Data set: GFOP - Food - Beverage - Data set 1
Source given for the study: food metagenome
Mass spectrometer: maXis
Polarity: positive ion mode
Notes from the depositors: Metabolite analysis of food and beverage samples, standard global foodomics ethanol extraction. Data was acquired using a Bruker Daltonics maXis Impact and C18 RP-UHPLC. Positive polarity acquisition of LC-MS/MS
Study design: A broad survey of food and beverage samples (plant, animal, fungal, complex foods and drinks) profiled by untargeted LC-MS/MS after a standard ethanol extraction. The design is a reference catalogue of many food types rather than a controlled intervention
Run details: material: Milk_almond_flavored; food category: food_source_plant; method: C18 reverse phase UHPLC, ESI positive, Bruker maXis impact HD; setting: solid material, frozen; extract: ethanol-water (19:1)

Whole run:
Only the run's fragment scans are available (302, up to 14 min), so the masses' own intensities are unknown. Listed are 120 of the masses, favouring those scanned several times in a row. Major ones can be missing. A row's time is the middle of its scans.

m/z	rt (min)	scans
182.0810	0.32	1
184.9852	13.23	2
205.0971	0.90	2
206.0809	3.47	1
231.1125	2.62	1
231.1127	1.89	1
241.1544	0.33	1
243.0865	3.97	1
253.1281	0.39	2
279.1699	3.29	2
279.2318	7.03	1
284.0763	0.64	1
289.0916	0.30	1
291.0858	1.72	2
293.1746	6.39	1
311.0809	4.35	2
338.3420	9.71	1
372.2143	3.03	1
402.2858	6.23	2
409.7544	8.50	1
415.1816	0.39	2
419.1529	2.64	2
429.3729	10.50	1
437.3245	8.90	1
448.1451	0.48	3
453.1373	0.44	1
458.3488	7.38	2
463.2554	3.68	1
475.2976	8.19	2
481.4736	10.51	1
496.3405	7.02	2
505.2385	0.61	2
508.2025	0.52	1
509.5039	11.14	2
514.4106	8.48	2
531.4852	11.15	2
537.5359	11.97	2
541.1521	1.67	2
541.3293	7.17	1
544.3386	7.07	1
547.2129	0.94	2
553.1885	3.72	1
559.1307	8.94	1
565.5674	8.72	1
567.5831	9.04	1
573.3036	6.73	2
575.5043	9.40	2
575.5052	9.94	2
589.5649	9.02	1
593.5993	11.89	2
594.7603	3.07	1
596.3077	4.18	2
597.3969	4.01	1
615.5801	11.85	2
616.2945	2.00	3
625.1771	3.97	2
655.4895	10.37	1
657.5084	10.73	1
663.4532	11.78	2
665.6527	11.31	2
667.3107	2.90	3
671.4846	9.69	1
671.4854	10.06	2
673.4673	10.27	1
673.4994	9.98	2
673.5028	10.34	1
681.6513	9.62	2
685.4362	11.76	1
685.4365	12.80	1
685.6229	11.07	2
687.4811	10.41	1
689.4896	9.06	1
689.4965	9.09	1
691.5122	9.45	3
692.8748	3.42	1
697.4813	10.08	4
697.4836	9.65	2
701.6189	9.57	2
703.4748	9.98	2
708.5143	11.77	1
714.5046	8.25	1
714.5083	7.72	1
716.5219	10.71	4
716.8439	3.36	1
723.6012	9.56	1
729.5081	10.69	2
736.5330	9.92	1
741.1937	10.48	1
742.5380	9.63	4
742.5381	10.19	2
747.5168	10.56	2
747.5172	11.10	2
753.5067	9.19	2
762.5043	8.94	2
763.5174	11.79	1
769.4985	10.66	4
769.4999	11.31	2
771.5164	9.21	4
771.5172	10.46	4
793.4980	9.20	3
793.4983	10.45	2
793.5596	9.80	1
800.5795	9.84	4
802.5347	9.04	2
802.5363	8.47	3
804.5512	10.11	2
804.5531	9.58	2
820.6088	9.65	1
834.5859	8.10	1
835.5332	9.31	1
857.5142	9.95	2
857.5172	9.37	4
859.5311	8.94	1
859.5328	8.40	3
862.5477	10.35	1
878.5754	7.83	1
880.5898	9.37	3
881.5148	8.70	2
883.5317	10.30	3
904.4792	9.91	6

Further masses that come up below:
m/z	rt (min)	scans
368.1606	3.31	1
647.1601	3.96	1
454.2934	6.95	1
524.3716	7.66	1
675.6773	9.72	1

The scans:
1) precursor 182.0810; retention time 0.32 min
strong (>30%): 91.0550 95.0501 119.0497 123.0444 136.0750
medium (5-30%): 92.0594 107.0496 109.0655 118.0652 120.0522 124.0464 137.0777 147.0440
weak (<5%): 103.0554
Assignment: Level 2: Tyrosine | C9H11NO3 | [M+H]+ | c1cc(CC(N)C(=O)O)ccc1O. Belongs to Organic acids and derivatives > Carboxylic acids and derivatives.
Annotated peaks:
91.0550 C7H7+ benzyl/tropylium
95.0501 C6H7O+ (C3H5NO2 lost)
103.0554 C8H7+ (CH5NO3 lost)
107.0496 C7H7O+ hydroxybenzyl
109.0655 C7H9O+ (C2H3NO2 lost)
118.0652 C8H8N+ (CH2O2 + H2O lost)
119.0497 C8H7O+ (CH5NO2 lost)
123.0444 C7H7O2+ (C2H5NO lost)
136.0750 C8H10NO+ tyrosine immonium
147.0440 C9H7O2+ (H2O + NH3 lost)

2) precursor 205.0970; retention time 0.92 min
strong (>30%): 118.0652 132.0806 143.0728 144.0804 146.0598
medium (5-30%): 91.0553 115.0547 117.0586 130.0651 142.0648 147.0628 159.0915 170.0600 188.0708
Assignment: [M+H]+, C11H12N2O2, NC(Cc1c[nH]c2ccccc12)C(=O)O, Tryptophan [level 2]. Compound class: Indoles and derivatives.
Annotated peaks:
91.0553 C7H7+
115.0547 C9H7+ (C2H6N2O2 lost)
118.0652 C8H8N+ (C3H5NO2 lost)
130.0651 C9H8N+ indolylmethyl (quinolinium)
132.0806 C9H10N+ (C2H3NO2 lost)
142.0648 C10H8N+ (CH5NO2 lost)
143.0728 C10H9N+•
144.0804 C10H10N+ (CH3NO2 lost)
146.0598 C9H8NO+ (C2H5NO lost)
159.0915 C10H11N2+ tryptophan immonium
170.0600 C11H8NO+ (H2O + NH3 lost)
188.0708 C11H10NO2+ (NH3 lost)

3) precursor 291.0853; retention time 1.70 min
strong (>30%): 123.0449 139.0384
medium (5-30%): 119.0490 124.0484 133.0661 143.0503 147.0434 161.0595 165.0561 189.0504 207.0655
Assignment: [M+H]+ of epicatechin (C15H14O6); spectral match. Oc1cc(O)c2c(c1)OC(c1ccc(O)c(O)c1)C(O)C2 Could also be 3`,4,4`,5,7-Pentahydroxyflavan (Oc1cc(O)c2c(c1)OC(c1ccc(O)c(O)c1)CC2O). Compound class: Phenylpropanoids and polyketides / Flavonoids.
Annotated peaks:
119.0490 C8H7O+
123.0449 C7H7O2+
139.0384 C7H7O3+
147.0434 C9H7O2+
161.0595 C10H9O2+
207.0655 C11H11O4+ (C4H4O2 lost)

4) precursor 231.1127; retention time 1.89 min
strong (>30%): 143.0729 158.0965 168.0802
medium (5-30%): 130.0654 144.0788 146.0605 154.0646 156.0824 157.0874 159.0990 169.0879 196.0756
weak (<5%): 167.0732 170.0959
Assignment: [M+H]+ of Tetrahydroharman-3-carboxylic acid (C13H14N2O2); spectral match. CC1NC(C(=O)O)Cc2c1[nH]c1ccccc21 No standard was run, so an isomer is possible. Class: Alkaloids and derivatives / Harmala alkaloids.
Annotated peaks:
130.0654 C9H8N+ indolylmethyl (quinolinium)
143.0729 C10H9N+•
146.0605 C9H8NO+ (C4H7NO lost)
154.0646 C11H8N+ (C2H7NO2 lost)
158.0965 C11H12N+ (C2H3NO2 lost)
168.0802 C12H10N+ (CH5NO2 lost)
170.0959 C12H12N+ (CH3NO2 lost)
196.0756 C13H10NO+ (H2O + NH3 lost)

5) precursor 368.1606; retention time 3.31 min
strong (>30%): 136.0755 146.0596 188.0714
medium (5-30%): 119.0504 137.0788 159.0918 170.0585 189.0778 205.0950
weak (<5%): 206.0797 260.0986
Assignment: [M+H]+ of C20H21N3O4; probably YW dipeptide, NC(Cc1ccc(O)cc1)C(=O)NC(Cc1c[nH]c2ccccc12)C(=O)O or a near isomer. Likely class: Carboxylic acids and derivatives.
Annotated peaks:
136.0755 C8H10NO+
146.0596 C9H8NO+
159.0918 C10H11N2+
188.0714 C11H10NO2+

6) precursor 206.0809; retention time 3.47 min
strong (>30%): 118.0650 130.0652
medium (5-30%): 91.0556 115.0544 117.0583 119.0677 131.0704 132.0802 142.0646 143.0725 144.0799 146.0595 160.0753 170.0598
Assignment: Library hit: Indolelactic acid; C11H11NO3; [M+H]+; O=C(O)C(O)Cc1c[nH]c2ccccc12. (Organoheterocyclic compounds / Indoles and derivatives).
Annotated peaks:
115.0544 C9H7+ (C2H5NO3 lost)
117.0583 C8H7N+•
118.0650 C8H8N+ (C3H4O3 lost)
130.0652 C9H8N+ indolylmethyl (quinolinium)
132.0802 C9H10N+ (C2H2O3 lost)
142.0646 C10H8N+ (CH2O2 + H2O lost)
143.0725 C10H9N+•
146.0595 C9H8NO+ (C2H4O2 lost)
160.0753 C10H10NO+ (CH2O2 lost)
170.0598 C11H8NO+ (2 H2O lost)

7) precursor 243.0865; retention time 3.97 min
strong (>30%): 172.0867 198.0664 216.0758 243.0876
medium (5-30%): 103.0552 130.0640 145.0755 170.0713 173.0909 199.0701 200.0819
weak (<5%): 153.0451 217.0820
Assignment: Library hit: lumichrome; C12H10N4O2; [M+H]+; Cc1cc2nc3[nH]c(=O)[nH]c(=O)c3nc2cc1C. (Organoheterocyclic compounds / Pteridines and derivatives).
Annotated peaks:
103.0552 C8H7+
145.0755 C9H9N2+ (C3H2N2O2 lost)
170.0713 C10H8N3+ (C2H3NO2 lost)
172.0867 C10H10N3+ (C2HNO2 lost)
198.0664 C11H8N3O+ (CH3NO lost)
200.0819 C11H10N3O+ (HNCO lost)
243.0876 C12H11N4O2+ precursor

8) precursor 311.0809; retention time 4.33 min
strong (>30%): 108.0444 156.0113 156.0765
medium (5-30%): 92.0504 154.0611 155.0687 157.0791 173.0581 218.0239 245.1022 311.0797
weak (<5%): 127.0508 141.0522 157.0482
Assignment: Likely Sulfadimethoxine, COc1cc(NS(=O)(=O)c2ccc(N)cc2)nc(OC)n1 (C12H14N4O4S, [M+H]+). Likely class: Benzene and substituted derivatives.
Structure candidates for C12H14N4O4S [M+H]+, most likely first:
Sulfadimethoxine, COc1cc(NS(=O)(=O)c2ccc(N)cc2)nc(OC)n1 0.79
sulphamoprine, COc1cc(OC)nc(NS(=O)(=O)c2ccc(N)cc2)n1 0.09
Sulfadoxine, COc1ncnc(NS(=O)(=O)c2ccc(N)cc2)c1OC 0.05
other 0.07
Annotated peaks:
92.0504 C6H6N+
108.0444 C6H6NO+
127.0508 C5H7N2O2+
154.0611 C6H8N3O2+
156.0113 C6H6NO2S+
156.0765 C6H10N3O2+
218.0239 C6H8N3O4S+ (C6H7N lost)
311.0797 C12H15N4O4S+ precursor

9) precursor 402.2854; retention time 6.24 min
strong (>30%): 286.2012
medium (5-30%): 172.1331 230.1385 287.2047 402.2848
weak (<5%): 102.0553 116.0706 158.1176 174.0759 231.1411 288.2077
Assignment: [M+H]+ of C21H39NO6; best candidate, uncertain: butyl 3-[bis(3-butoxy-3-oxopropyl)amino]propanoate, CCCCOC(=O)CCN(CCC(=O)OCCCC)CCC(=O)OCCCC.
Structure candidates for C21H39NO6 [M+H]+, most likely first:
butyl 3-[bis(3-butoxy-3-oxopropyl)amino]propanoate, CCCCOC(=O)CCN(CCC(=O)OCCCC)CCC(=O)OCCCC 0.54
CC(C)COC(=O)CCN(CCC(=O)OCC(C)C)CCC(=O)OCC(C)C 0.09
other 0.37
Annotated peaks:
172.1331 C9H18NO2+
174.0759 C7H12NO4+
230.1385 C11H20NO4+
286.2012 C15H28NO4+
402.2848 C21H40NO6+ precursor

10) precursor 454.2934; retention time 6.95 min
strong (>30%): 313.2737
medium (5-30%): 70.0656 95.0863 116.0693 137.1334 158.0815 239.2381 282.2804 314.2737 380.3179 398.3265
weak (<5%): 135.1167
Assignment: LPE 16:0, C21H44NO7P, [M+H]+; lysophosphatidylethanolamine by its class-specific fragments.
Annotated peaks:
70.0656 C4H8N+
95.0863 C7H11+
135.1167 C10H15+
137.1334 C10H17+
158.0815 C7H12NO3+
239.2381 C16H31O+
282.2804 C18H36NO+
313.2737 C19H37O3+

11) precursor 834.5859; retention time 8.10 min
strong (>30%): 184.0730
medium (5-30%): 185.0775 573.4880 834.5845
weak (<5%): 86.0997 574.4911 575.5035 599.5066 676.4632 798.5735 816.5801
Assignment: Likely the lipid PC 36:2;O3 (C44H84NO11P, [M+H]+).
Annotated peaks:
184.0730 C5H15NO4P+
573.4880 C37H65O4+
834.5845 C44H85NO11P+ precursor

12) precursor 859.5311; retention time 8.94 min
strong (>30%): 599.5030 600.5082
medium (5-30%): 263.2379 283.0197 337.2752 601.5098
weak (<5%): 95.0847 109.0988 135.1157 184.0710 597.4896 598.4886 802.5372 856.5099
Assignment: A weak lead: PI 36:4, C45H79O13P, [M+H]+.
Annotated peaks:
263.2379 C18H31O+
337.2752 C21H37O3+
597.4896 C39H65O4+
599.5030 C39H67O4+

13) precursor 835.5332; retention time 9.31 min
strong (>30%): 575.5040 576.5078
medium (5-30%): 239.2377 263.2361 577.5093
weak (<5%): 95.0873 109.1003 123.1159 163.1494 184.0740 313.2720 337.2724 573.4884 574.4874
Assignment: A weak lead: PI 34:2, C43H79O13P, [M+H]+.
Annotated peaks:
239.2377 C16H31O+
263.2361 C18H31O+
575.5040 C37H67O4+

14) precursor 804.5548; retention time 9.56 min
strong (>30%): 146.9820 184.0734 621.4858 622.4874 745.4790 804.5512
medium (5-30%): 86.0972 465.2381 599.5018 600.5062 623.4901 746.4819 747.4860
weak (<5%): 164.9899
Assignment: A weak lead: PC 36:4, C44H80NO8P, [M+Na]+.
Annotated peaks:
86.0972 C5H12N+
146.9820 C2H5NaO4P+
465.2381 C23H39NaO6P+
745.4790 C41H71NaO8P+ (C3H9N lost)
804.5512 C44H80NNaO8P+ precursor

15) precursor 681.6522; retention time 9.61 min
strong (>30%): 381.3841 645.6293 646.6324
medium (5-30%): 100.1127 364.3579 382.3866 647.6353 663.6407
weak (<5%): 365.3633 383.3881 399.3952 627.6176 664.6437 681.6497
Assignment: [M+H]+ of C42H84N2O4; a weak lead is CCCCCCC(O)CCCCCCCCCCC(=O)NCCCCCCNC(=O)CCCCCCCCCCC(O)CCCCCC or something close to it. Likely class: Fatty Acyls.
Annotated peaks:
100.1127 C6H14N+
364.3579 C24H46NO+
381.3841 C24H49N2O+
645.6293 C42H81N2O2+ (2 H2O lost)
663.6407 C42H83N2O3+ (H2O lost)
681.6497 C42H85N2O4+ precursor

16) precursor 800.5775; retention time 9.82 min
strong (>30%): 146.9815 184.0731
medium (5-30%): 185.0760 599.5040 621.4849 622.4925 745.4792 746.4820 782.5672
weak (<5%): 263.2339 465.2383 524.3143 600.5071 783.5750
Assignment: A weak lead: PC 36:3;O, C44H82NO9P, [M+H]+.
Annotated peaks:
184.0731 C5H15NO4P+
599.5040 C39H67O4+
621.4849 C34H70O7P+
782.5672 C44H81NO8P+ (H2O lost)

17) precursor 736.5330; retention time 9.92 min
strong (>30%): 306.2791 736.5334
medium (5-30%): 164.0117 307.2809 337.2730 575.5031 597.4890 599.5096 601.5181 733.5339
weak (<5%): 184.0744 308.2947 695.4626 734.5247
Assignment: Likely the lipid HexCer 34:2;O3 (C40H75NO9, [M+Na]+). Another ion of the same compound would help confirm this.
Annotated peaks:
306.2791 C20H36NO+
308.2947 C20H38NO+
736.5334 C40H75NNaO9+ precursor

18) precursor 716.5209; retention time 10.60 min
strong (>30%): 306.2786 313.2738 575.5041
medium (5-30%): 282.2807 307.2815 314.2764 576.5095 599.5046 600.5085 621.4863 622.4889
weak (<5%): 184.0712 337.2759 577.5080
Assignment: Lipid: PE 34:2 (C39H74NO8P, [M+H]+).
Annotated peaks:
282.2807 C18H36NO+
306.2786 C20H36NO+
313.2738 C19H37O3+
575.5041 C37H67O4+
621.4863 C34H70O7P+ (C5H5NO lost)

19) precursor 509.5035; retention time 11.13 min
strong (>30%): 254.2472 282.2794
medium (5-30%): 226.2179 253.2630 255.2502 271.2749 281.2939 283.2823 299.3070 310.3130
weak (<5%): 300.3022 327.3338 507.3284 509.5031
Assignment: [M+H]+ of C32H64N2O2; a weak lead is N-[2-(tetradecanoylamino)ethyl]hexadecanamide, CCCCCCCCCCCCCCCC(=O)NCCNC(=O)CCCCCCCCCCCCC or something close to it. Likely class: Fatty Acyls.
Annotated peaks:
253.2630 C16H33N2+
254.2472 C16H32NO+
271.2749 C16H35N2O+
282.2794 C18H36NO+
299.3070 C18H39N2O+
509.5031 C32H65N2O2+ precursor

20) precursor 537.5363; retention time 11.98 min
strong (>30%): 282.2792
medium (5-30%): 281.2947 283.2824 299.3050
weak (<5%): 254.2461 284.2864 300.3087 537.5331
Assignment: [M+H]+ of C34H68N2O2; a weak lead is N-[2-(hexadecanoylamino)ethyl]hexadecanamide, CCCCCCCCCCCCCCCC(=O)NCCNC(=O)CCCCCCCCCCCCCCC or something close to it. Likely class: Fatty Acyls.
Annotated peaks:
281.2947 C18H37N2+
282.2792 C18H36NO+
299.3050 C18H39N2O+
537.5331 C34H69N2O2+ precursor

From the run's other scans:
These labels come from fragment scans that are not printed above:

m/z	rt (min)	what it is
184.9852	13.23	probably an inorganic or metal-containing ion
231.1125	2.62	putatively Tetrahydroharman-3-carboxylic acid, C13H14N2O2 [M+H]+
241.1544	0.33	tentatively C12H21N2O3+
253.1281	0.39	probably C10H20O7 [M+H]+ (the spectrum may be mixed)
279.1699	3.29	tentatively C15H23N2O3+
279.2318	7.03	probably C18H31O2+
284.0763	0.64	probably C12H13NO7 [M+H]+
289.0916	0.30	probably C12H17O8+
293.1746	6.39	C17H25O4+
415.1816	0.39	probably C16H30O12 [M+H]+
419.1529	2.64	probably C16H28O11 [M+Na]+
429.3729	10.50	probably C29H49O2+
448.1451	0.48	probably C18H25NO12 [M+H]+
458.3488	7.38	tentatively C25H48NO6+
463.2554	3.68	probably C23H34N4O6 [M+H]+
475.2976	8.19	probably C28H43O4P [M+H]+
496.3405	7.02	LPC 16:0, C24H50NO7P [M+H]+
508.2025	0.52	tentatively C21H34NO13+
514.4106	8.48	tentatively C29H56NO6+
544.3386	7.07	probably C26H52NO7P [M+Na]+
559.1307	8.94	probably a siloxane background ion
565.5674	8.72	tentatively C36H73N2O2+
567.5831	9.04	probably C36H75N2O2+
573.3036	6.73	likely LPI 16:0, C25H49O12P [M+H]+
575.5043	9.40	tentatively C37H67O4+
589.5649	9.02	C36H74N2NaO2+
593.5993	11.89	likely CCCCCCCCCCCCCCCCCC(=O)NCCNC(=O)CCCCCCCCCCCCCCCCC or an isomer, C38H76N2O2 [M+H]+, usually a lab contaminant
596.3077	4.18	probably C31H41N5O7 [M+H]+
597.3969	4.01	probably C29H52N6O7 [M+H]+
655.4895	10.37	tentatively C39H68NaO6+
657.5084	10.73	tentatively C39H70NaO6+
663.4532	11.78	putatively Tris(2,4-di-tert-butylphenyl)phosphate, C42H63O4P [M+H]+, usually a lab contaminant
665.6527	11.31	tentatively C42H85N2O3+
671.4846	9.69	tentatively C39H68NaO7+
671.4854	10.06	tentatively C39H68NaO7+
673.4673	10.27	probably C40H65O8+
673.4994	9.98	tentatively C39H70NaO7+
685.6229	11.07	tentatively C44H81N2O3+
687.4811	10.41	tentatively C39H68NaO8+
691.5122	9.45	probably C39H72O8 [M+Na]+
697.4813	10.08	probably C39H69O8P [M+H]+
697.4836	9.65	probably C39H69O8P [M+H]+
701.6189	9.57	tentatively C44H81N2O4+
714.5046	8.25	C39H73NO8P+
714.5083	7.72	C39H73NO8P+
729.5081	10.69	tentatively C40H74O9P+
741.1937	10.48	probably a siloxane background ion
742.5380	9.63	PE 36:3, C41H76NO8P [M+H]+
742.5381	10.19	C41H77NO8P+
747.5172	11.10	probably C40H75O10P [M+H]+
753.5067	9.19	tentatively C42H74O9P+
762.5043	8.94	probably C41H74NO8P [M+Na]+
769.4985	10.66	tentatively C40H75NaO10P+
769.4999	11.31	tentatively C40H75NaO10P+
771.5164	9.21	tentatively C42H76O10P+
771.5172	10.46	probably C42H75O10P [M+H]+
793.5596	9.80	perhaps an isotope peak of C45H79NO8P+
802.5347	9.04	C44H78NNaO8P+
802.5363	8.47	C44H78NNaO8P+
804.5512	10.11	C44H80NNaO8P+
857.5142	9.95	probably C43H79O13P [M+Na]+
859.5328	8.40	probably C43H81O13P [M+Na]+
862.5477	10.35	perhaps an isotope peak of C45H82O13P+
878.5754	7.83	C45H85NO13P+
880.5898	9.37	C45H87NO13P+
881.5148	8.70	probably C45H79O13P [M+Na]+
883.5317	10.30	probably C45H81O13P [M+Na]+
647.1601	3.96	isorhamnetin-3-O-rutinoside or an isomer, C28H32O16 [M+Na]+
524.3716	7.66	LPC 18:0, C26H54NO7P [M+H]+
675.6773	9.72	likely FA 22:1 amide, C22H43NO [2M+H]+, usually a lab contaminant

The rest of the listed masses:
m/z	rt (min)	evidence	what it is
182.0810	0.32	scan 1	putatively Tyrosine, C9H11NO3 [M+H]+
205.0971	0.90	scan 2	putatively Tryptophan, C11H12N2O2 [M+H]+
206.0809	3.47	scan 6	putatively Indolelactic acid, C11H11NO3 [M+H]+
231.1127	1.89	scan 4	putatively Tetrahydroharman-3-carboxylic acid, C13H14N2O2 [M+H]+
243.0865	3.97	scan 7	putatively lumichrome, C12H10N4O2 [M+H]+
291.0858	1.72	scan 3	putatively epicatechin or an isomer, C15H14O6 [M+H]+
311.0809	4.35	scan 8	likely Sulfadimethoxine, C12H14N4O4S [M+H]+, often an added standard
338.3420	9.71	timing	probably [M+H]+ of the molecule that gives 675.6773 (likely FA 22:1 amide), usually a lab contaminant
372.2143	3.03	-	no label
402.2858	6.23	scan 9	tentatively butyl 3-[bis(3-butoxy-3-oxopropyl)amino]propanoate, C21H39NO6 [M+H]+, usually a lab contaminant
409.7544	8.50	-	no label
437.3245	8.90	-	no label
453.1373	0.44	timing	probably [M+K]+ of the molecule that gives 415.1816 (C16H30O12)
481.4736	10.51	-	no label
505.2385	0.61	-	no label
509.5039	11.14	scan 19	tentatively N-[2-(tetradecanoylamino)ethyl]hexadecanamide or an isomer, C32H64N2O2 [M+H]+, usually a lab contaminant
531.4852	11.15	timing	probably [M+Na]+ of the molecule that gives 509.5039 (C32H64N2O2), usually a lab contaminant
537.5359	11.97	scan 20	tentatively N-[2-(hexadecanoylamino)ethyl]hexadecanamide or an isomer, C34H68N2O2 [M+H]+, usually a lab contaminant
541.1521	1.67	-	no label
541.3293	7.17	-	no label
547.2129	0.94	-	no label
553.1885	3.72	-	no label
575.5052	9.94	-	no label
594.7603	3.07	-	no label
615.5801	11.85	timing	probably [M+Na]+ of the molecule that gives 593.5993 (C38H76N2O2), usually a lab contaminant
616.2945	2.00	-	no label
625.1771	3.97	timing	probably [M+H]+ of the molecule that gives 647.1601 (isorhamnetin-3-O-rutinoside or an isomer)
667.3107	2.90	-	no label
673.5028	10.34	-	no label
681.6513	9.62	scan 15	tentatively CCCCCCC(O)CCCCCCCCCCC(=O)NCCCCCCNC(=O)CCCCCCCCCCC(O)CCCCCC or an isomer, C42H84N2O4 [M+H]+, usually a lab contaminant
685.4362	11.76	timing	probably [M+Na]+ of the molecule that gives 663.4532 (putatively Tris(2,4-di-tert-butylphenyl)phosphate), usually a lab contaminant
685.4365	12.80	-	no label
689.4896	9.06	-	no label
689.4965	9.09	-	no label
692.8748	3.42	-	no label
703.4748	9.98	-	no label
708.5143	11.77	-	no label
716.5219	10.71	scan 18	PE 34:2, C39H74NO8P [M+H]+
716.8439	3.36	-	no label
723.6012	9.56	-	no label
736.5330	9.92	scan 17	likely HexCer 34:2;O3, C40H75NO9 [M+Na]+
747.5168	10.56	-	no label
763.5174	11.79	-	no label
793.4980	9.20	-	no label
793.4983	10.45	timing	probably [M+Na]+ of the molecule that gives 771.5172 (C42H75O10P)
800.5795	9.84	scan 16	tentatively PC 36:3;O, C44H82NO9P [M+H]+
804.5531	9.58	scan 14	tentatively PC 36:4, C44H80NO8P [M+Na]+
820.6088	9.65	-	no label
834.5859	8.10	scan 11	likely PC 36:2;O3, C44H84NO11P [M+H]+
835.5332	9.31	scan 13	tentatively PI 34:2, C43H79O13P [M+H]+
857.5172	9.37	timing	probably [M+Na]+ of the molecule that gives 835.5332 (tentatively PI 34:2)
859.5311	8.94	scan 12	tentatively PI 36:4, C45H79O13P [M+H]+
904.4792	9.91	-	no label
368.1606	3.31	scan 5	likely YW dipeptide or an isomer, C20H21N3O4 [M+H]+
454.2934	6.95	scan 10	LPE 16:0, C21H44NO7P [M+H]+

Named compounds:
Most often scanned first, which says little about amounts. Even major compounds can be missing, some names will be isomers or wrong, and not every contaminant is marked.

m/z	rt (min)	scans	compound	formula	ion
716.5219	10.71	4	PE 34:2	C39H74NO8P	[M+H]+
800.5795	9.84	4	tentatively PC 36:3;O	C44H82NO9P	[M+H]+
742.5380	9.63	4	PE 36:3	C41H76NO8P	[M+H]+
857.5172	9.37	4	tentatively PI 34:2	C43H79O13P	probably [M+Na]+
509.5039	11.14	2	tentatively N-[2-(tetradecanoylamino)ethyl]hexadecanamide or an isomer, usually a lab contaminant	C32H64N2O2	[M+H]+
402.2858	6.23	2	tentatively butyl 3-[bis(3-butoxy-3-oxopropyl)amino]propanoate, usually a lab contaminant	C21H39NO6	[M+H]+
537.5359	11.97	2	tentatively N-[2-(hexadecanoylamino)ethyl]hexadecanamide or an isomer, usually a lab contaminant	C34H68N2O2	[M+H]+
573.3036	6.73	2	likely LPI 16:0	C25H49O12P	[M+H]+
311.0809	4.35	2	likely Sulfadimethoxine, often an added standard	C12H14N4O4S	[M+H]+
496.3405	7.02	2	LPC 16:0	C24H50NO7P	[M+H]+
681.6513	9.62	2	tentatively CCCCCCC(O)CCCCCCCCCCC(=O)NCCCCCCNC(=O)CCCCCCCCCCC(O)CCCCCC or an isomer, usually a lab contaminant	C42H84N2O4	[M+H]+
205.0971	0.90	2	putatively Tryptophan	C11H12N2O2	[M+H]+
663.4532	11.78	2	putatively Tris(2,4-di-tert-butylphenyl)phosphate, usually a lab contaminant	C42H63O4P	[M+H]+
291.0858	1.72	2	putatively epicatechin or an isomer	C15H14O6	[M+H]+
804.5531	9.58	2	tentatively PC 36:4	C44H80NO8P	[M+Na]+
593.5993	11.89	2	likely CCCCCCCCCCCCCCCCCC(=O)NCCNC(=O)CCCCCCCCCCCCCCCCC or an isomer, usually a lab contaminant	C38H76N2O2	[M+H]+
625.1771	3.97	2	isorhamnetin-3-O-rutinoside or an isomer	C28H32O16	probably [M+H]+
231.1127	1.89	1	putatively Tetrahydroharman-3-carboxylic acid	C13H14N2O2	[M+H]+
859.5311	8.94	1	tentatively PI 36:4	C45H79O13P	[M+H]+
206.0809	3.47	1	putatively Indolelactic acid	C11H11NO3	[M+H]+
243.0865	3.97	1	putatively lumichrome	C12H10N4O2	[M+H]+
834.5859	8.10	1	likely PC 36:2;O3	C44H84NO11P	[M+H]+
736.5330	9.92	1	likely HexCer 34:2;O3	C40H75NO9	[M+Na]+
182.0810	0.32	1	putatively Tyrosine	C9H11NO3	[M+H]+
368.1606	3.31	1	likely YW dipeptide or an isomer	C20H21N3O4	[M+H]+
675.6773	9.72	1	likely FA 22:1 amide, usually a lab contaminant	C22H43NO	[2M+H]+
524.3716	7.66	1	LPC 18:0	C26H54NO7P	[M+H]+
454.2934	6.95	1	LPE 16:0	C21H44NO7P	[M+H]+